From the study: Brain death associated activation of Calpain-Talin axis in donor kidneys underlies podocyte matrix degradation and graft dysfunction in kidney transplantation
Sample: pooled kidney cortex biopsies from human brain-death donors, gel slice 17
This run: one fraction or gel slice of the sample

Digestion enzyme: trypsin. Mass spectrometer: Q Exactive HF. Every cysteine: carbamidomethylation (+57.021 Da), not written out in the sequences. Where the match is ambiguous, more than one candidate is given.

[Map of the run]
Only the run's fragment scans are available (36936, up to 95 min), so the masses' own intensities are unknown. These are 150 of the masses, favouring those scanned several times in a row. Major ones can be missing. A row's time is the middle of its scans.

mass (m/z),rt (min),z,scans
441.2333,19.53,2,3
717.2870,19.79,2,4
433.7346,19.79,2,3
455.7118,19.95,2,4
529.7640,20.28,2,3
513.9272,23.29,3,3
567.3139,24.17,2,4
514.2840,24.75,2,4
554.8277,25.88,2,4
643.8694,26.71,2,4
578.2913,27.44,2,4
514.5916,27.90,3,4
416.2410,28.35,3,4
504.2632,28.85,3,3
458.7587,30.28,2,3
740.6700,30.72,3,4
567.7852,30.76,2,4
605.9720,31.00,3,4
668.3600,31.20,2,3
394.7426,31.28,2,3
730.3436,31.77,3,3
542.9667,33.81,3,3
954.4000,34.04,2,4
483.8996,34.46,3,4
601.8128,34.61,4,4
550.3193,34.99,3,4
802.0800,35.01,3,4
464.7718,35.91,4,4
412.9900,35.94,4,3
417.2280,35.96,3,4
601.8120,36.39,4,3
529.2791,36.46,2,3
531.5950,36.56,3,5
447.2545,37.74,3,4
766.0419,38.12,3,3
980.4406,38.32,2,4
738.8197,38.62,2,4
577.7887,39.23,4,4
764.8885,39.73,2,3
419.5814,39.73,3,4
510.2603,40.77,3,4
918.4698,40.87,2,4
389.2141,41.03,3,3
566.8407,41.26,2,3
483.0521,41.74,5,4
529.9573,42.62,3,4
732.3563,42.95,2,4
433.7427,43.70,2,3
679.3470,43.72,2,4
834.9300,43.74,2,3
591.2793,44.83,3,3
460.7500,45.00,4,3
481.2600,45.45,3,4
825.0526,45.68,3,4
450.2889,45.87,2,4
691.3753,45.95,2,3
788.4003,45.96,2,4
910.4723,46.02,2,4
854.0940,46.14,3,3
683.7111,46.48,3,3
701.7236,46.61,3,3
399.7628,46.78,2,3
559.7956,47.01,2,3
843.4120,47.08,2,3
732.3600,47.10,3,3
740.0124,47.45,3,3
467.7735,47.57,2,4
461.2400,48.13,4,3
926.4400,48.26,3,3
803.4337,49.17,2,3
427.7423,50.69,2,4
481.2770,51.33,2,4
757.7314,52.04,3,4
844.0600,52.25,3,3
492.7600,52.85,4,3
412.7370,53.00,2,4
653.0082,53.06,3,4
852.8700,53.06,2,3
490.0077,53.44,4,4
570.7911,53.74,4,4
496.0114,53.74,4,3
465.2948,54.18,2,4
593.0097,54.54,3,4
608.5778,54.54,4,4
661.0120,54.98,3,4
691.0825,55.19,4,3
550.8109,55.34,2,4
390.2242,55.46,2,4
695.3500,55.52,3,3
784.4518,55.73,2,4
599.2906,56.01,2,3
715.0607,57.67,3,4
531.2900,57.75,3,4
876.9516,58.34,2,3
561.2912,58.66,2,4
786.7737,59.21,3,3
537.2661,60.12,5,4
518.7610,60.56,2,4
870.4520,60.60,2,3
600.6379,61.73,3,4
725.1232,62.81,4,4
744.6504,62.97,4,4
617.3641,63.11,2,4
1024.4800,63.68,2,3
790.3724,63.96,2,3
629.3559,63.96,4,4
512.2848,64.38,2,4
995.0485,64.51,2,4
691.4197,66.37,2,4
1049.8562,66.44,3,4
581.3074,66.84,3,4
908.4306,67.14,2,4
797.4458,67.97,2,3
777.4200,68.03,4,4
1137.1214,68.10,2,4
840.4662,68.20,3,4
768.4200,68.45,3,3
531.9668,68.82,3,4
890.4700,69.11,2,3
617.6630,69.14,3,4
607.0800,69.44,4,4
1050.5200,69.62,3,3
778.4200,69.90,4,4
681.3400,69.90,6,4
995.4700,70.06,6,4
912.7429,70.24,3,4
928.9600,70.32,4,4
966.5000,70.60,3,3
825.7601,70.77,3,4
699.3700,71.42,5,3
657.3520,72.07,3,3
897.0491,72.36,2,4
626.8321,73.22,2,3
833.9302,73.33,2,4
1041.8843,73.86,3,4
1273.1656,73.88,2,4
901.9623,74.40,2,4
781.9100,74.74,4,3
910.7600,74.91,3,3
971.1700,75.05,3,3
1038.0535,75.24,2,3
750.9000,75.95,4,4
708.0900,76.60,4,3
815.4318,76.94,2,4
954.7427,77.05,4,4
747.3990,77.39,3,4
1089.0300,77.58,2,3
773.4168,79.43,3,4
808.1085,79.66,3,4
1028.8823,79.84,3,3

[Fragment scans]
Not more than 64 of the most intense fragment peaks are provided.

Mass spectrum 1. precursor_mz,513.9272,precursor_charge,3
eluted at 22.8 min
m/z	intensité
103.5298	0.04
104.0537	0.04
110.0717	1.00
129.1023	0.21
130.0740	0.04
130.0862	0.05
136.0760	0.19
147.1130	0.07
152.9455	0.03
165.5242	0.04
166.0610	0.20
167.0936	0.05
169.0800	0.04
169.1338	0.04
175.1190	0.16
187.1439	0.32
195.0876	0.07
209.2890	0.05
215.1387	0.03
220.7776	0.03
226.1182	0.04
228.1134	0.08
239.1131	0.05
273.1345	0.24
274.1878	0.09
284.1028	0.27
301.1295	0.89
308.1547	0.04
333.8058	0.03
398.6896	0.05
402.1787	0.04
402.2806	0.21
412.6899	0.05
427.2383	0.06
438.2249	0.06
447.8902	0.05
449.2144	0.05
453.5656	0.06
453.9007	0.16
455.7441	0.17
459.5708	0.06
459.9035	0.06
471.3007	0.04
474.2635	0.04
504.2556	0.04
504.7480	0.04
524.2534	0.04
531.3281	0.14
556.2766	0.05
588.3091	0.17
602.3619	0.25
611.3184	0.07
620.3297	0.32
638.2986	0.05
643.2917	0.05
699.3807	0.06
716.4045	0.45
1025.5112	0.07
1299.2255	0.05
Fragment ions:
y1 147.1130
y3 402.2806
y4 531.3281
y5 602.3619
y6 716.4045
y7²⁺ 427.2383
y8²⁺ 455.7441
y9 1025.5112
y11²⁺ 620.3297
y12³⁺ 459.5708
b2 301.1295
b3 402.1787
b7²⁺ 412.6899
y1-H2O 129.1023
y1-NH3 130.0862
y6-NH3 699.3807
y9-H2O²⁺ 504.2556
y9-NH3²⁺ 504.7480
y11-H2O²⁺ 611.3184
a2 273.1345
internal-GH-CO 167.0936
internal-TI-CO 187.1439
internal-GH 195.0876
internal-TI 215.1387
internal-HT 239.1131
H immonium 110.0717
Y immonium 136.0760
y12³⁺ iso1 459.9035
Peptide candidates:
1. YHTIN(deam)GHNAEVRK, almost certain, 99%

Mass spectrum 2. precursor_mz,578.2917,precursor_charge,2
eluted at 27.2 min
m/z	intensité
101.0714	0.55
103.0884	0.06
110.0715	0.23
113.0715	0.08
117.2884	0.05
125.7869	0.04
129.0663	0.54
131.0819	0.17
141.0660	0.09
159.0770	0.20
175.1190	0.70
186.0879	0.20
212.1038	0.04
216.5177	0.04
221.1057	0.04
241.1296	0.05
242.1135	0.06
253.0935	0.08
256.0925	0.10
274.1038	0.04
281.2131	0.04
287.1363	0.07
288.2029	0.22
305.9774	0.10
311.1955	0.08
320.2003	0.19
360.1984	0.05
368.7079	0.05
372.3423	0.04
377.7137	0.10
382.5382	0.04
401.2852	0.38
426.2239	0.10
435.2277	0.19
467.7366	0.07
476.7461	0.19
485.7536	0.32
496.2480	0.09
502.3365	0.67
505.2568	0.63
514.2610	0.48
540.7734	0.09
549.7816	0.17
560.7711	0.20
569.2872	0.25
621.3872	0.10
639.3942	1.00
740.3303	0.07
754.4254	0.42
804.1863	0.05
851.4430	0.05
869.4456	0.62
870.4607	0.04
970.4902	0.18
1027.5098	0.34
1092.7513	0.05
Fragment ions:
y1 175.1190
y2 288.2029
y3 401.2852
y4 502.3365
y5 639.3942
y5²⁺ 320.2003
y6 754.4254
y6²⁺ 377.7137
y7 869.4456
y7²⁺ 435.2277
y8 970.4902
y8²⁺ 485.7536
y9 1027.5098
y9²⁺ 514.2610
y10²⁺ 549.7816
b2 129.0663
b3 186.0879
b4 287.1363
y5-H2O 621.3872
y5-H2O²⁺ 311.1955
y6-H2O²⁺ 368.7079
y7-H2O 851.4430
y7-H2O²⁺ 426.2239
y8-H2O²⁺ 476.7461
y9-H2O²⁺ 505.2568
y10-H2O²⁺ 540.7734
a2 101.0714
p-H2O²⁺ 569.2872
internal-GT-CO 131.0819
internal-GT-H2O 141.0660
internal-GT 159.0770
internal-DH 253.0935
internal-GTD-H2O 256.0925
internal-GTD 274.1038
H immonium 110.0715
Peptide candidates:
1. GAGTDDHTLIR, almost certain, 99%

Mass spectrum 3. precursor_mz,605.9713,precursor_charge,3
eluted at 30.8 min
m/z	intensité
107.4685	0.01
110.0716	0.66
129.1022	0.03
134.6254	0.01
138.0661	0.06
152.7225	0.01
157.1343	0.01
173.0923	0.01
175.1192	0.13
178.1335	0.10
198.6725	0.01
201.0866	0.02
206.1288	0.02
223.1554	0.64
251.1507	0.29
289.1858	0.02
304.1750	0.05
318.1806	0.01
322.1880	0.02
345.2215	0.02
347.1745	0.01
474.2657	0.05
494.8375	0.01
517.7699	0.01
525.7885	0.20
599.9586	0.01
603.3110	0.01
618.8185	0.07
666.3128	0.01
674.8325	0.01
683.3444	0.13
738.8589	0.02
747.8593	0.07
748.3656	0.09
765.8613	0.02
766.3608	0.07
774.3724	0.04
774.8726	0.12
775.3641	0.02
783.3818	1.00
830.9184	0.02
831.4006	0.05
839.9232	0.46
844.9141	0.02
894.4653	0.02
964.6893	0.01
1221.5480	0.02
Fragment ions:
y1 175.1192
y3 345.2215
y4 474.2657
y5 603.3110
y6 766.3608
y7 894.4653
y8²⁺ 525.7885
y10²⁺ 618.8185
y11²⁺ 683.3444
y12²⁺ 747.8593
y13²⁺ 783.3818
y14²⁺ 839.9232
b2 251.1507
b3 322.1880
y6-H2O 748.3656
y11-NH3²⁺ 674.8325
y12-H2O²⁺ 738.8589
y13-H2O²⁺ 774.3724
y13-NH3²⁺ 774.8726
y14-H2O²⁺ 830.9184
y14-NH3²⁺ 831.4006
b3-H2O 304.1750
a2 223.1554
p-H2O³⁺ 599.9586
internal-AE-CO 173.0923
internal-AE 201.0866
H immonium 110.0716
Peptide candidates:
1. HIAEEADRKYEEVAR, almost certain, 99%

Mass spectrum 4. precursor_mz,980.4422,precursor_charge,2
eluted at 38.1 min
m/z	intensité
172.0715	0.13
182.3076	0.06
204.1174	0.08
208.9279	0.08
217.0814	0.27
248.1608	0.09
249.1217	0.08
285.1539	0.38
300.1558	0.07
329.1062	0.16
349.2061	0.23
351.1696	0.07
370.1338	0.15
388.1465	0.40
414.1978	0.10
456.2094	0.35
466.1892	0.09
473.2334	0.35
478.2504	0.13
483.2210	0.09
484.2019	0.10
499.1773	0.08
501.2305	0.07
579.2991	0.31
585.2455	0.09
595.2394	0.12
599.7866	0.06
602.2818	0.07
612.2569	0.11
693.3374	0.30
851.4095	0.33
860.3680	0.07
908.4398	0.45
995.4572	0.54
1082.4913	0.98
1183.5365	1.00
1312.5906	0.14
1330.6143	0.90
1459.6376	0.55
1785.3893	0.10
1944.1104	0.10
Fragment ions:
y2 248.1608
y3 349.2061
y4 478.2504
y5 579.2991
y6 693.3374
y8 851.4095
y9 908.4398
y10 995.4572
y11 1082.4913
y12 1183.5365
y13 1330.6143
y14 1459.6376
b2 217.0814
b4 388.1465
b5 501.2305
y13-H2O 1312.5906
b4-H2O 370.1338
b5-H2O 483.2210
b5-NH3 484.2019
b6-H2O 612.2569
b8-H2O 860.3680
a5 473.2334
internal-NG 172.0715
internal-FT 249.1217
internal-NGL 285.1539
internal-GLE 300.1558
internal-ENGL 414.1978
Peptide candidates:
1. SENGLEFTSSGSANTETTK, almost certain, 99%

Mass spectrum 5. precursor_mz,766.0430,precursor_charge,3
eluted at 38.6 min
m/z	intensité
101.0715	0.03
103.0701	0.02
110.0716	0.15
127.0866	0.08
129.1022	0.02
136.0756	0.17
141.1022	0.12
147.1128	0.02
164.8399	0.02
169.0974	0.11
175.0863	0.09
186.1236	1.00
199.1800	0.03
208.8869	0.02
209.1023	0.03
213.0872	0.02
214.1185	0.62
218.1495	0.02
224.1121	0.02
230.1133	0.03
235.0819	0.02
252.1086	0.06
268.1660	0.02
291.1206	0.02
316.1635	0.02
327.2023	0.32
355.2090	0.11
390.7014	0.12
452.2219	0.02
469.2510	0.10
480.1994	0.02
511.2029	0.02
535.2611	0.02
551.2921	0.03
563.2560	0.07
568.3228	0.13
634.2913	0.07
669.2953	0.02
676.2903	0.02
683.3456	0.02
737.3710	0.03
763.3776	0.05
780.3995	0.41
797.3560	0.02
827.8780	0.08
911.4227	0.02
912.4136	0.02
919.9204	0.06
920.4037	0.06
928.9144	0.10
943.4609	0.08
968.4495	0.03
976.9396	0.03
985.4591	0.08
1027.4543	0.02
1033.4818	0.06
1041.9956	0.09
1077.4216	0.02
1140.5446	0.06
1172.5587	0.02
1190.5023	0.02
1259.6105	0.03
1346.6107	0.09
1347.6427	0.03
Fragment ions:
y1 147.1128
y2 218.1495
y3 355.2090
y4 469.2510
y5 568.3228
y6 683.3456
y7 780.3995
y7²⁺ 390.7014
y8 943.4609
y10 1172.5587
y11 1259.6105
y15²⁺ 827.8780
y16²⁺ 928.9144
y17²⁺ 985.4591
y18²⁺ 1041.9956
b2 214.1185
b3 327.2023
y1-H2O 129.1022
y4-NH3 452.2219
y5-NH3 551.2921
y7-NH3 763.3776
y16-H2O²⁺ 919.9204
y16-NH3²⁺ 920.4037
y17-NH3²⁺ 976.9396
y18-NH3²⁺ 1033.4818
a2 186.1236
internal-HA 209.1023
internal-PD 213.0872
internal-NH-CO 224.1121
internal-TQ 230.1133
internal-NH 252.1086
internal-IW(ox) 316.1635
internal-W(ox)GNH 511.2029
internal-PDVNH 563.2560
internal-PDVNHA 634.2913
Q immonium 101.0715
H immonium 110.0716
Y immonium 136.0756
Peptide candidates:
1. NVIIW(ox)GNHSSTQYPDVNHAK, highly likely, 90%

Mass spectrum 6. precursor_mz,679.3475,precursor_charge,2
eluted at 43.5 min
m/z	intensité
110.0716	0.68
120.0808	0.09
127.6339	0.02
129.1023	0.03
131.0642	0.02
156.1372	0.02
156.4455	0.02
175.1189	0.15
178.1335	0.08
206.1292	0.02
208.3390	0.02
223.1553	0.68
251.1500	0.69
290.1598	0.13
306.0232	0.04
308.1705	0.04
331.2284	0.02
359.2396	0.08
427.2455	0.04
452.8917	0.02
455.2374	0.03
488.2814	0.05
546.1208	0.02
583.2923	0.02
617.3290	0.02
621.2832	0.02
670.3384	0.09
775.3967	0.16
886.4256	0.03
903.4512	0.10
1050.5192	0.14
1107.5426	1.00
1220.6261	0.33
Fragment ions:
y1 175.1189
y3 359.2396
y4 488.2814
y5 617.3290
y7 775.3967
y8 903.4512
y9 1050.5192
y10 1107.5426
y11 1220.6261
b2 251.1500
b3 308.1705
b4 455.2374
b5 583.2923
y8-NH3 886.4256
b3-H2O 290.1598
a2 223.1553
a4 427.2455
H immonium 110.0716
F immonium 120.0808
Peptide candidates:
1. HLGFQSAEEALR, almost certain, 99%

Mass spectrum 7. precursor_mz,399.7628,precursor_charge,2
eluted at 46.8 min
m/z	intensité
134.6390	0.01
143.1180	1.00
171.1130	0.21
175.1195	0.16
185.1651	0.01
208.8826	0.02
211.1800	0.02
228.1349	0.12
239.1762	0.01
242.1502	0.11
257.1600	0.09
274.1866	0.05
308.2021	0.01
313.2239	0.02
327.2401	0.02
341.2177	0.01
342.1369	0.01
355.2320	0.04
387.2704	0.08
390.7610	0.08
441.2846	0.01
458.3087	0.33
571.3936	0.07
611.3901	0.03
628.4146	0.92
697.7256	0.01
Fragment ions:
y1 175.1195
y2 274.1866
y3 387.2704
y4 458.3087
y5 571.3936
y6 628.4146
b2 171.1130
b3 228.1349
b4 341.2177
y2-NH3 257.1600
y4-NH3 441.2846
y6-NH3 611.3901
a2 143.1180
a4 313.2239
p-H2O²⁺ 390.7610
internal-GLA 242.1502
internal-IGLA 355.2320
Peptide candidates:
1. GIGLAIVR, almost certain, 99%

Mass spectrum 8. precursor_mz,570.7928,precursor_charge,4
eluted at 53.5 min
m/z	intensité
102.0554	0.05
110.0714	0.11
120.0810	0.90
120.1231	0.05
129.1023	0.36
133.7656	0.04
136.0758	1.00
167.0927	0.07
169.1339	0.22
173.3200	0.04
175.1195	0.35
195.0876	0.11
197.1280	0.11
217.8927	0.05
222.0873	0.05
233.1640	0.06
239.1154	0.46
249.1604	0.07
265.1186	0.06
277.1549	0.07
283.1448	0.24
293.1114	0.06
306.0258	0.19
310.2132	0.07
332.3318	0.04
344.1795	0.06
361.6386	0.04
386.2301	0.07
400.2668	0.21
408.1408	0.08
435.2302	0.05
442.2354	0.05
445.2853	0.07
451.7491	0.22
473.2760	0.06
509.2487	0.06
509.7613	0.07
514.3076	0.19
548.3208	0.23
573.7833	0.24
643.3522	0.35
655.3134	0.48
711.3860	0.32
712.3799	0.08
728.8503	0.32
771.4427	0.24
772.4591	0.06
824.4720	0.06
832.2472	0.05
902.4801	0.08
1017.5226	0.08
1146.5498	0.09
Fragment ions:
y1 175.1195
y3 400.2668
y4 514.3076
y5 643.3522
y6 771.4427
y6²⁺ 386.2301
y7 902.4801
y7²⁺ 451.7491
y8 1017.5226
y9 1146.5498
y9²⁺ 573.7833
y10²⁺ 655.3134
y11²⁺ 728.8503
b2 239.1154
b4 435.2302
b5 548.3208
b6 711.3860
b7 824.4720
internal-PV-CO 169.1339
internal-PV 197.1280
internal-LY-CO 249.1604
internal-YE-CO 265.1186
internal-LY 277.1549
internal-YE 293.1114
internal-PVL 310.2132
internal-YED 408.1408
internal-PVLY 473.2760
E immonium 102.0554
H immonium 110.0714
F immonium 120.0810
Y immonium 136.0758
Peptide candidates:
1. THPVLYLFYEDMKENPKR, almost certain, 99%

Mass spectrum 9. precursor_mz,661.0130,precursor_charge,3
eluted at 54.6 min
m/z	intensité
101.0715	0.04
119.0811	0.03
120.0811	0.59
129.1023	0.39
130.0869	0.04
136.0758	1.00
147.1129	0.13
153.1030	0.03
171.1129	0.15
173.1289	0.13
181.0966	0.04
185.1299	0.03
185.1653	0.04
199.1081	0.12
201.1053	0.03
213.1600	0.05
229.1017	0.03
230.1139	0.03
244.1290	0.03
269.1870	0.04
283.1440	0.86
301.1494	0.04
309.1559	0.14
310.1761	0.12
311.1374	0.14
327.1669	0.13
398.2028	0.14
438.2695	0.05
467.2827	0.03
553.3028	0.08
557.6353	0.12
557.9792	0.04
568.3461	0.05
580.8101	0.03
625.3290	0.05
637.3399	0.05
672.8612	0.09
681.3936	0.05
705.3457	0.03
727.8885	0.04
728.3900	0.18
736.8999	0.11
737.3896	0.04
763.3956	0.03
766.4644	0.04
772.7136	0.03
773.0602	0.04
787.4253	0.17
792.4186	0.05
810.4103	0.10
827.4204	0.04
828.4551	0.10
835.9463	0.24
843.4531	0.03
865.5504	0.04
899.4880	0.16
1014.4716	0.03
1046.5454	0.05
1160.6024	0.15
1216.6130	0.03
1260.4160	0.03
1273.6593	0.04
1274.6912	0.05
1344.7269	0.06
Fragment ions:
y1 147.1129
y2 310.1761
y3 438.2695
y4 553.3028
y5 681.3936
y6 828.4551
y7 899.4880
y9 1160.6024
y9²⁺ 580.8101
y10²⁺ 637.3399
y11 1344.7269
y11²⁺ 672.8612
y12²⁺ 736.8999
y13²⁺ 787.4253
y14²⁺ 835.9463
y14³⁺ 557.6353
b2 311.1374
y1-H2O 129.1023
y1-NH3 130.0869
y12-H2O²⁺ 727.8885
y12-NH3²⁺ 728.3900
b14-H2O²⁺ 827.4204
a2 283.1440
internal-PT-CO 171.1129
internal-PT-H2O 181.0966
internal-AL 185.1299
internal-PT 199.1081
internal-TQ 230.1139
internal-KD 244.1290
internal-TQA 301.1494
internal-PTQ-H2O 309.1559
internal-PTQ 327.1669
internal-PTQA 398.2028
internal-PTQALN 625.3290
Q immonium 101.0715
F immonium 120.0811
Y immonium 136.0758
Peptide candidates:
1. YFPTQALNFAFKDKYK, almost certain, 99%

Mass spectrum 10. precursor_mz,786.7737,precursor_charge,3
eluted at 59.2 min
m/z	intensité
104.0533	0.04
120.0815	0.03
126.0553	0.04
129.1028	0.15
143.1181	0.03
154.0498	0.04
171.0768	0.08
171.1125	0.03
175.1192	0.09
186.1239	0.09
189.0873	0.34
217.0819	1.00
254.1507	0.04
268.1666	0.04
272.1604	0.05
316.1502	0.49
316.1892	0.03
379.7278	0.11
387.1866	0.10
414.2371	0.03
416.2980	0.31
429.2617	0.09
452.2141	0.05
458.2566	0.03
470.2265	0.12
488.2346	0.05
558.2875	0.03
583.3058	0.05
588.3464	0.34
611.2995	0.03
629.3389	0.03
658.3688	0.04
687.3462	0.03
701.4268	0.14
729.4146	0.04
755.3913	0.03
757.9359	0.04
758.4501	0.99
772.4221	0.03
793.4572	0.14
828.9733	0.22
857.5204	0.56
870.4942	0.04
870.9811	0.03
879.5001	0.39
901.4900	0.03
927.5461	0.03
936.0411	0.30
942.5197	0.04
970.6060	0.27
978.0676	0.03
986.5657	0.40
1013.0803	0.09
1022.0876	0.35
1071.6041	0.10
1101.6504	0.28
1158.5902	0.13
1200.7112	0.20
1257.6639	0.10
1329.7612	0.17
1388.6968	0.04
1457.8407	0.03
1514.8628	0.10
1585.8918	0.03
Fragment ions:
y1 175.1192
y3 416.2980
y5 588.3464
y6 701.4268
y7 758.4501
y7²⁺ 379.7278
y8 857.5204
y8²⁺ 429.2617
y9 970.6060
y10 1101.6504
y11 1200.7112
y12 1329.7612
y13 1457.8407
y13²⁺ 729.4146
y14 1514.8628
y14²⁺ 757.9359
y15 1585.8918
y15²⁺ 793.4572
y16²⁺ 828.9733
y17²⁺ 879.5001
y18²⁺ 936.0411
y19²⁺ 986.5657
y20²⁺ 1022.0876
y21²⁺ 1071.6041
b2 217.0819
b3 316.1502
b4 387.1866
b5 488.2346
b12 1158.5902
b13 1257.6639
b13²⁺ 629.3389
b14 1388.6968
y17-H2O²⁺ 870.4942
y17-NH3²⁺ 870.9811
y19-NH3²⁺ 978.0676
y20-H2O²⁺ 1013.0803
b5-H2O 470.2265
b6-H2O 583.3058
b8-H2O 755.3913
a2 189.0873
internal-VA-CO 143.1181
internal-VA 171.1125
internal-GK 186.1239
internal-VAT-H2O 254.1507
internal-VAT 272.1604
internal-GKEV 414.2371
M immonium 104.0533
Peptide candidates:
1. SEVATLTAAGKEVMLVGIGDKIR, almost certain, 99%

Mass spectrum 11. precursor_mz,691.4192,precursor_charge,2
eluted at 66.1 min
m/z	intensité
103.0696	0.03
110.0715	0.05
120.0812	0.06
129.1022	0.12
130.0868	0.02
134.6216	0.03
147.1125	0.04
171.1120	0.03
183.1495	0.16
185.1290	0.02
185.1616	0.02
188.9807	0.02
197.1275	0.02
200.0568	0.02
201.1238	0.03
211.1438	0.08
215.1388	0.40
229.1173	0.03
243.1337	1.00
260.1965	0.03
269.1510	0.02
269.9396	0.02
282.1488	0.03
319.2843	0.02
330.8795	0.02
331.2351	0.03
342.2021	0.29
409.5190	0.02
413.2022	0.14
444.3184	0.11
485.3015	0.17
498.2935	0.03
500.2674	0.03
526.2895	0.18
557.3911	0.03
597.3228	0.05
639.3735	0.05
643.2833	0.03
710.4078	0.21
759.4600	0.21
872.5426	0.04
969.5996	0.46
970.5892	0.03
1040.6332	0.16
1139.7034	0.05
Fragment ions:
y1 147.1125
y2 260.1965
y3 331.2351
y4 444.3184
y7 759.4600
y8 872.5426
y9 969.5996
y9²⁺ 485.3015
y10 1040.6332
y11 1139.7034
b2 243.1337
b3 342.2021
b7 710.4078
y1-H2O 129.1022
y1-NH3 130.0868
a2 215.1388
internal-VA 171.1120
internal-PI-CO 183.1495
internal-IA 185.1290
internal-IS 201.1238
internal-PI 211.1438
internal-EV 229.1173
internal-PISD 413.2022
internal-PISDI 526.2895
internal-PISDII 639.3735
Peptide candidates:
1. LEVAPISDIIAIK, almost certain, 99%

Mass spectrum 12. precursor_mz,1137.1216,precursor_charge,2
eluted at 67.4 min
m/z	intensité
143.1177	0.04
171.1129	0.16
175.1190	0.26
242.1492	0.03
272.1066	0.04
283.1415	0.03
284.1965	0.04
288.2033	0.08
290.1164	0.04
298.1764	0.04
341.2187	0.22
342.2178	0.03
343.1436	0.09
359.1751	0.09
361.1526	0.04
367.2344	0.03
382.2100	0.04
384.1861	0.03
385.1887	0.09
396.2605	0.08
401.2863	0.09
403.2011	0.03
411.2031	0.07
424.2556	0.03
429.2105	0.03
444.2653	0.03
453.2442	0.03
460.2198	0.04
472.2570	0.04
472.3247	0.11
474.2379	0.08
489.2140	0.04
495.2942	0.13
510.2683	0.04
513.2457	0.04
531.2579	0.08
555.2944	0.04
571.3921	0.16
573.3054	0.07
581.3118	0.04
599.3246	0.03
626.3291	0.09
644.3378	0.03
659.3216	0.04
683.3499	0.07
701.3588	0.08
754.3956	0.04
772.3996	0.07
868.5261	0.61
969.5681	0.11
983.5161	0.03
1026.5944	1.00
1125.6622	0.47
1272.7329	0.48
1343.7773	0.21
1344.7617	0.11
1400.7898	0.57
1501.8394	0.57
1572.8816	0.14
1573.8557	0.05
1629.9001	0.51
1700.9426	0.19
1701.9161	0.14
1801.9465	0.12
Fragment ions:
y1 175.1190
y2 288.2033
y3 401.2863
y4 472.3247
y5 571.3921
y8 868.5261
y9 969.5681
y10 1026.5944
y11 1125.6622
y12 1272.7329
y13 1343.7773
y14 1400.7898
y15 1501.8394
y16 1572.8816
y17 1629.9001
y18 1700.9426
b2 171.1129
b3 284.1965
b4 341.2187
b5 472.2570
b6 573.3054
b7 644.3378
b8 701.3588
b9 772.3996
b6-H2O 555.2944
b7-H2O 626.3291
b8-H2O 683.3499
b9-H2O 754.3956
a2 143.1177
a5 444.2653
internal-GMT-H2O 272.1066
internal-GMT 290.1164
internal-GMTA 361.1526
internal-IGMT 403.2011
Peptide candidates:
1. AVIGMTAGATGAFVGTPAEVALIR, almost certain, 99%

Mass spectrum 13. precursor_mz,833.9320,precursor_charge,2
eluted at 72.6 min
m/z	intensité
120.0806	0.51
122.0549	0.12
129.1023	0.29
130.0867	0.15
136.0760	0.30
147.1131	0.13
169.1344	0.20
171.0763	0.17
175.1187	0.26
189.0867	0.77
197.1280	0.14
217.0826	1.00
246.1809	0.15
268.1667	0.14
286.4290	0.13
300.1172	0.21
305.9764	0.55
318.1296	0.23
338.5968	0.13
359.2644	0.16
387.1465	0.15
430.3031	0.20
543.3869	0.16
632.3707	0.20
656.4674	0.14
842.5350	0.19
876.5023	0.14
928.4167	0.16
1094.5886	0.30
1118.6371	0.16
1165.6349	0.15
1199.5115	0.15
Fragment ions:
y1 147.1131
y2 246.1809
y3 359.2644
y4 430.3031
y5 543.3869
y6 656.4674
y8 842.5350
y10 1118.6371
b2 217.0826
b3 318.1296
y1-H2O 129.1023
y1-NH3 130.0867
b3-H2O 300.1172
b4-H2O 387.1465
a2 189.0867
F immonium 120.0806
Peptide candidates:
1. SETSGSFEDALLAIVK, almost certain, 99%

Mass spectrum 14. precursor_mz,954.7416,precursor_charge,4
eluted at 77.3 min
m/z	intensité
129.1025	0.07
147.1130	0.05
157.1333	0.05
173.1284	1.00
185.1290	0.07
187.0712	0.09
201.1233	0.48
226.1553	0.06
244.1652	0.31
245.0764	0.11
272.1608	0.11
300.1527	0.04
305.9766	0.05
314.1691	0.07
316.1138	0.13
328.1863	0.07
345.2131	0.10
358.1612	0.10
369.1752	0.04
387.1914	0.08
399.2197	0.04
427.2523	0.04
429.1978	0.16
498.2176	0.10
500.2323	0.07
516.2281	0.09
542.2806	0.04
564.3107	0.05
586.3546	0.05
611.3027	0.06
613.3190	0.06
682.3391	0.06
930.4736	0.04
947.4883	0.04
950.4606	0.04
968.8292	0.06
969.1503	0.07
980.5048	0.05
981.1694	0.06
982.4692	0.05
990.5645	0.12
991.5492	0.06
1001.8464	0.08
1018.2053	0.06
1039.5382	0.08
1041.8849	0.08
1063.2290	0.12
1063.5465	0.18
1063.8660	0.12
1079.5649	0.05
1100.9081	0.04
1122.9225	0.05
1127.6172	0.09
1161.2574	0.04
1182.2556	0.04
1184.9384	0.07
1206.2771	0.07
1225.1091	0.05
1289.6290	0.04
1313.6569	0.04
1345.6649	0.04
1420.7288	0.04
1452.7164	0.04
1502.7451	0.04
Fragment ions:
y1 147.1130
y2 244.1652
y3 345.2131
y5 586.3546
y9 990.5645
y10 1127.6172
y10²⁺ 564.3107
y17²⁺ 982.4692
y23²⁺ 1345.6649
y24³⁺ 930.4736
y25²⁺ 1452.7164
y25³⁺ 968.8292
y26³⁺ 1001.8464
y27³⁺ 1039.5382
y28³⁺ 1063.2290
y29³⁺ 1100.9081
y31³⁺ 1182.2556
b2 201.1233
b3 272.1608
b4 387.1914
b5 516.2281
y1-H2O 129.1025
y2-H2O 226.1553
y3-NH3 328.1863
y17-CH4SO²⁺ 950.4606
y25-CH4SO²⁺ 1420.7288
b4-H2O 369.1752
b5-H2O 498.2176
b6-H2O 611.3027
b7-H2O 682.3391
a2 173.1284
internal-LA-CO 157.1333
internal-LA 185.1290
internal-AD 187.0712
internal-DE 245.0764
internal-LAD 300.1527
internal-ELA 314.1691
internal-ADE 316.1138
internal-DEL 358.1612
internal-ELAL 427.2523
internal-LADE 429.1978
Peptide candidates:
1. SLADELALVDVLEDKLKGEM(ox)M(ox)DLQHGSLFLQTPK, almost certain, 99%

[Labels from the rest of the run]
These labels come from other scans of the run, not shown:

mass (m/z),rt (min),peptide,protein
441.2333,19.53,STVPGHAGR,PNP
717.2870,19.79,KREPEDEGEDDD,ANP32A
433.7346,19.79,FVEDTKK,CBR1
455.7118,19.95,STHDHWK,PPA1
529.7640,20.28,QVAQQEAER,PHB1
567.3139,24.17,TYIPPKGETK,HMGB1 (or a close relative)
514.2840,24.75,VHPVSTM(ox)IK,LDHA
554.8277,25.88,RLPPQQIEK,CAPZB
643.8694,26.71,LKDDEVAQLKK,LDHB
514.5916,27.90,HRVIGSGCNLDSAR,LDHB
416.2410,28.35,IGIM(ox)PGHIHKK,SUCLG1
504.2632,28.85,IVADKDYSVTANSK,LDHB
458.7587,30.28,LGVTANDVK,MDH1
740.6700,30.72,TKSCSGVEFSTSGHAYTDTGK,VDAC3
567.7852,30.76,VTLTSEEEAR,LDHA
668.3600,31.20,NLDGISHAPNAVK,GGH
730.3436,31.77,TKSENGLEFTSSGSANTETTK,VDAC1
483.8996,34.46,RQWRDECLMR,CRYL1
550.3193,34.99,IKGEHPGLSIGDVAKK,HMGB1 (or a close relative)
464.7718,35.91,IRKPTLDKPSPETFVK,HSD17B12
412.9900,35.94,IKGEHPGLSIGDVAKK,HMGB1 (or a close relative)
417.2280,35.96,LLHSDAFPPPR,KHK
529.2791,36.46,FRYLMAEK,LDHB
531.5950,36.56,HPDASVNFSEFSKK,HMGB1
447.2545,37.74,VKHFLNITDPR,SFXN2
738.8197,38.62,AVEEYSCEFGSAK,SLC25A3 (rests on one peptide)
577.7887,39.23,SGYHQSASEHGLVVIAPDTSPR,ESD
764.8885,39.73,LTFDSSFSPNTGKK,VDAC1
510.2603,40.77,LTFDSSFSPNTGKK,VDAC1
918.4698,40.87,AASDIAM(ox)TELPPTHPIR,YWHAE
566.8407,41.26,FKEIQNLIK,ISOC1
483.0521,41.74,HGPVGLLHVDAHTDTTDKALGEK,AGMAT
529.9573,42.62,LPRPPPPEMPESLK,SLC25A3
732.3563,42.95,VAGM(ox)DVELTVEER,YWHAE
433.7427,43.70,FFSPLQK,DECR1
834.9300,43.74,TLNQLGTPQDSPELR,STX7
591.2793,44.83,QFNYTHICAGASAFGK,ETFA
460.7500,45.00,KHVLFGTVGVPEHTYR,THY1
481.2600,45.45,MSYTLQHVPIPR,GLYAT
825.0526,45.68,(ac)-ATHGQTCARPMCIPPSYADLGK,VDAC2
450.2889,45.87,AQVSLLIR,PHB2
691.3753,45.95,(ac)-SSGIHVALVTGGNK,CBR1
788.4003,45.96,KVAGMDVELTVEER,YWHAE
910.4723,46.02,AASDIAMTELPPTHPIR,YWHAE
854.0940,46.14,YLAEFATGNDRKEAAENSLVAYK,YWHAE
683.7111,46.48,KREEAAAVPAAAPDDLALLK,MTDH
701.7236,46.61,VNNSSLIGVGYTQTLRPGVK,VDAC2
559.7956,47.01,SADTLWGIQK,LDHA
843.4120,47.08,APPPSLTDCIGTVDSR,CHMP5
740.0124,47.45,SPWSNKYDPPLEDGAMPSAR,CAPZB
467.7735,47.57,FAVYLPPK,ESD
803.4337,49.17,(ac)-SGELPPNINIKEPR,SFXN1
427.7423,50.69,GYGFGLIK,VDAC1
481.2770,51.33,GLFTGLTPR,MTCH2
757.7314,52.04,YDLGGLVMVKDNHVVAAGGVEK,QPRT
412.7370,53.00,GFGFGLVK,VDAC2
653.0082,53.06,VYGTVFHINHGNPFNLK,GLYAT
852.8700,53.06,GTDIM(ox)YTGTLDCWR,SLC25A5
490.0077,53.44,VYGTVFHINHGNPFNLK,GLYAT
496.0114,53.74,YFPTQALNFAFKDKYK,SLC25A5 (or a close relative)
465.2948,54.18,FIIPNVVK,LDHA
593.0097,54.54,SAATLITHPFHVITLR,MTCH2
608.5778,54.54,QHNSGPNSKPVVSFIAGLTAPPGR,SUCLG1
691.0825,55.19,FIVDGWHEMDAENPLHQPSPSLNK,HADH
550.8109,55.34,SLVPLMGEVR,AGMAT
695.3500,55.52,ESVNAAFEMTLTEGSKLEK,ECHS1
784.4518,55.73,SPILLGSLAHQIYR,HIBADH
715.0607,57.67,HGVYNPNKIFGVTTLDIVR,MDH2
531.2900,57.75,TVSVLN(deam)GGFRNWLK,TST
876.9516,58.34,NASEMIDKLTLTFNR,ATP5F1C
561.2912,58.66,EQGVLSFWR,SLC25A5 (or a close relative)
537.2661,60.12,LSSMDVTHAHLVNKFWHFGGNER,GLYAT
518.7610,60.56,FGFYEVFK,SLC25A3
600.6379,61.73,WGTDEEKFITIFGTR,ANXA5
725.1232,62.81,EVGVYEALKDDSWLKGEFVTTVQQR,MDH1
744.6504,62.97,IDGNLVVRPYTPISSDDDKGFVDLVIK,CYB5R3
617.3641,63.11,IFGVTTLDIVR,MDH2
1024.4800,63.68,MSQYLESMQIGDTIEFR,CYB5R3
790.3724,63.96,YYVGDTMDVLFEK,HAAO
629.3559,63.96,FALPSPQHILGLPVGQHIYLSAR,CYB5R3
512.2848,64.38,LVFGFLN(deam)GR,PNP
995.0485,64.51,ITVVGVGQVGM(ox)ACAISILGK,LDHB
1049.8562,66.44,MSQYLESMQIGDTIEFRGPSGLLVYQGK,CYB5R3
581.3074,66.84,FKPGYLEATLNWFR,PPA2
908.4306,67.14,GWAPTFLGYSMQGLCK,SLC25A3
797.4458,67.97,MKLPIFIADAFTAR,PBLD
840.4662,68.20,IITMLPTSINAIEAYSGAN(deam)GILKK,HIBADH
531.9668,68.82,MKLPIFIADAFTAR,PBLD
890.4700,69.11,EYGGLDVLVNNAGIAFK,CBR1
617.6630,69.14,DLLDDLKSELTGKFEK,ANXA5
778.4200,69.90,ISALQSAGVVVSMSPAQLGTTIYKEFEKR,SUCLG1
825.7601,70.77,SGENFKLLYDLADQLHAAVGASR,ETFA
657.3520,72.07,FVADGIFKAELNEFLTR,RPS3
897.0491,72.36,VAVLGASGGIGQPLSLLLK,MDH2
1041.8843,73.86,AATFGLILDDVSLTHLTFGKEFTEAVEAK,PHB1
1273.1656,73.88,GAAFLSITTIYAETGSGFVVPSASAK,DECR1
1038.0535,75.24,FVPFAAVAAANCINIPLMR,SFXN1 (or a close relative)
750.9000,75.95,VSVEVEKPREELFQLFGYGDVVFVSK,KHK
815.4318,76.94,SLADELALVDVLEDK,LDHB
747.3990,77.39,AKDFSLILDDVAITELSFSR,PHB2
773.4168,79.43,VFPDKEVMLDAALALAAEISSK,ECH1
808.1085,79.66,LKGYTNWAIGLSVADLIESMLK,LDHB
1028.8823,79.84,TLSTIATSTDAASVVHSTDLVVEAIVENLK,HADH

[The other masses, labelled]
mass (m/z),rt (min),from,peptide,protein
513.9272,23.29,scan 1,YHTIN(deam)GHNAEVRK,HNRNPA2B1
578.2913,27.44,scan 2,GAGTDDHTLIR,ANXA5
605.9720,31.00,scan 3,HIAEEADRKYEEVAR,TPM4 (or a close relative)
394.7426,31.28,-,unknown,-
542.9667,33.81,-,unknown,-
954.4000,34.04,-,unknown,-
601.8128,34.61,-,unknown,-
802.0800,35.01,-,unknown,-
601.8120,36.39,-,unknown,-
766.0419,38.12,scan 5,NVIIW(ox)GNHSSTQYPDVNHAK,MDH1
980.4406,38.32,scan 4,SENGLEFTSSGSANTETTK,VDAC1
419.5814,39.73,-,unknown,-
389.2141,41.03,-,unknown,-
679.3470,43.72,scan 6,HLGFQSAEEALR,KHK
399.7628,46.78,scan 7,GIGLAIVR,CBR1
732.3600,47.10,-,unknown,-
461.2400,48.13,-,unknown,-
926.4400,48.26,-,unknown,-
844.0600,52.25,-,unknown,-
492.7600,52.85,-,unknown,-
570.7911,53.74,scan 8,THPVLYLFYEDMKENPKR,SULT1A1 (or a close relative)
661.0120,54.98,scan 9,YFPTQALNFAFKDKYK,SLC25A5 (or a close relative)
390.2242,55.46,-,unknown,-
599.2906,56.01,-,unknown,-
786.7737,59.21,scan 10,SEVATLTAAGKEVMLVGIGDKIR,ATP5F1C
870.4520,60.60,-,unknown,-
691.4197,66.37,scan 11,LEVAPISDIIAIK,ETFA
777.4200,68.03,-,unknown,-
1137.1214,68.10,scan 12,AVIGMTAGATGAFVGTPAEVALIR,SLC25A11
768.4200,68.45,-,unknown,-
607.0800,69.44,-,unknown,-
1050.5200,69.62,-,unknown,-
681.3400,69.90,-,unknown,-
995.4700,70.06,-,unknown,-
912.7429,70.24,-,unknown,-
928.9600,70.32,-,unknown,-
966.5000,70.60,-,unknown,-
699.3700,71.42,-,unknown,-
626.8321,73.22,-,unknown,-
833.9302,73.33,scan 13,SETSGSFEDALLAIVK,ANXA4
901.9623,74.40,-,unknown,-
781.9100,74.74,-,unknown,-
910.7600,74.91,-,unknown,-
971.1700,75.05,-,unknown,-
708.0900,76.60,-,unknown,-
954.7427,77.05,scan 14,SLADELALVDVLEDKLKGEM(ox)M(ox)DLQHGSLFLQTPK,LDHB
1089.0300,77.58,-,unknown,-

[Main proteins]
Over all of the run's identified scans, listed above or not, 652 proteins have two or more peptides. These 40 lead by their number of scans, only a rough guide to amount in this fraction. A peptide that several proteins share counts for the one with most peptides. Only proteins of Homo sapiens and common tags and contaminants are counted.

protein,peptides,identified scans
"L-lactate dehydrogenase B chain (LDHB, P07195)",39,242
"ADP/ATP translocase 2 (SLC25A5, P05141)",44,198
"Non-selective voltage-gated ion channel VDAC1 (VDAC1, P21796)",32,141
"Delta(3,5)-Delta(2,4)-dienoyl-CoA isomerase, mitochondrial (ECH1, Q13011)",28,141
"14-3-3 protein epsilon (YWHAE, P62258)",26,112
"Malate dehydrogenase, mitochondrial (MDH2, P40926)",33,101
"Annexin A5 (ANXA5, P08758)",33,89
"High mobility group protein B1 (HMGB1, P09429)",30,87
"Glycine N-acyltransferase (GLYAT, Q6IB77)",16,87
"Annexin A4 (ANXA4, P09525)",40,85
"Carbonyl reductase [NADPH] 1 (CBR1, P16152)",31,85
"Electron transfer flavoprotein subunit alpha, mitochondrial (ETFA, P13804)",30,83
"Hydroxyacyl-coenzyme A dehydrogenase, mitochondrial (HADH, Q16836)",31,81
"Phenazine biosynthesis-like domain-containing protein (PBLD, P30039)",25,81
"Succinate--CoA ligase [ADP/GDP-forming] subunit alpha, mitochondrial (SUCLG1, P53597)",21,81
"L-lactate dehydrogenase A chain (LDHA, P00338)",35,80
"Ketohexokinase (KHK, P50053)",28,79
"Purine nucleoside phosphorylase (PNP, P00491)",22,79
"Tropomyosin alpha-4 chain (TPM4, P67936)",32,74
"2,4-dienoyl-CoA reductase [(3E)-enoyl-CoA-producing], mitochondrial (DECR1, Q16698)",29,74
"ATP synthase F(1) complex subunit gamma, mitochondrial (ATP5F1C, P36542)",24,72
"Thiosulfate sulfurtransferase (TST, Q16762)",23,70
"Prohibitin-2 (PHB2, Q99623)",28,68
"Solute carrier family 25 member 3 (SLC25A3, Q00325)",26,67
"Malate dehydrogenase, cytoplasmic (MDH1, P40925)",24,67
"3-hydroxyisobutyrate dehydrogenase, mitochondrial (HIBADH, P31937)",24,67
"Prohibitin 1 (PHB1, P35232)",30,64
"Actin, cytoplasmic 2 (ACTG1, P63261)",25,62
"Mitochondrial 2-oxoglutarate/malate carrier protein (SLC25A11, Q02978)",27,60
"S-formylglutathione hydrolase (ESD, P10768)",21,57
"Non-selective voltage-gated ion channel VDAC2 (VDAC2, P45880)",22,54
"F-actin-capping protein subunit beta (CAPZB, P47756)",25,53
"Small ribosomal subunit protein uS3 (RPS3, P23396)",28,52
"Heterogeneous nuclear ribonucleoproteins A2/B1 (HNRNPA2B1, P22626)",30,51
"Hydroxymethylglutaryl-CoA lyase, mitochondrial (HMGCL, P35914)",26,50
"NADH-cytochrome b5 reductase 3 (CYB5R3, P00387)",20,50
"V-type proton ATPase subunit E 1 (ATP6V1E1, P36543)",29,48
"Omega-amidase NIT2 (NIT2, Q9NQR4)",26,48
"4-hydroxy-2-oxoglutarate aldolase, mitochondrial (HOGA1, Q86XE5)",21,43
"Glyoxalase domain-containing protein 4 (GLOD4, Q9HC38)",25,42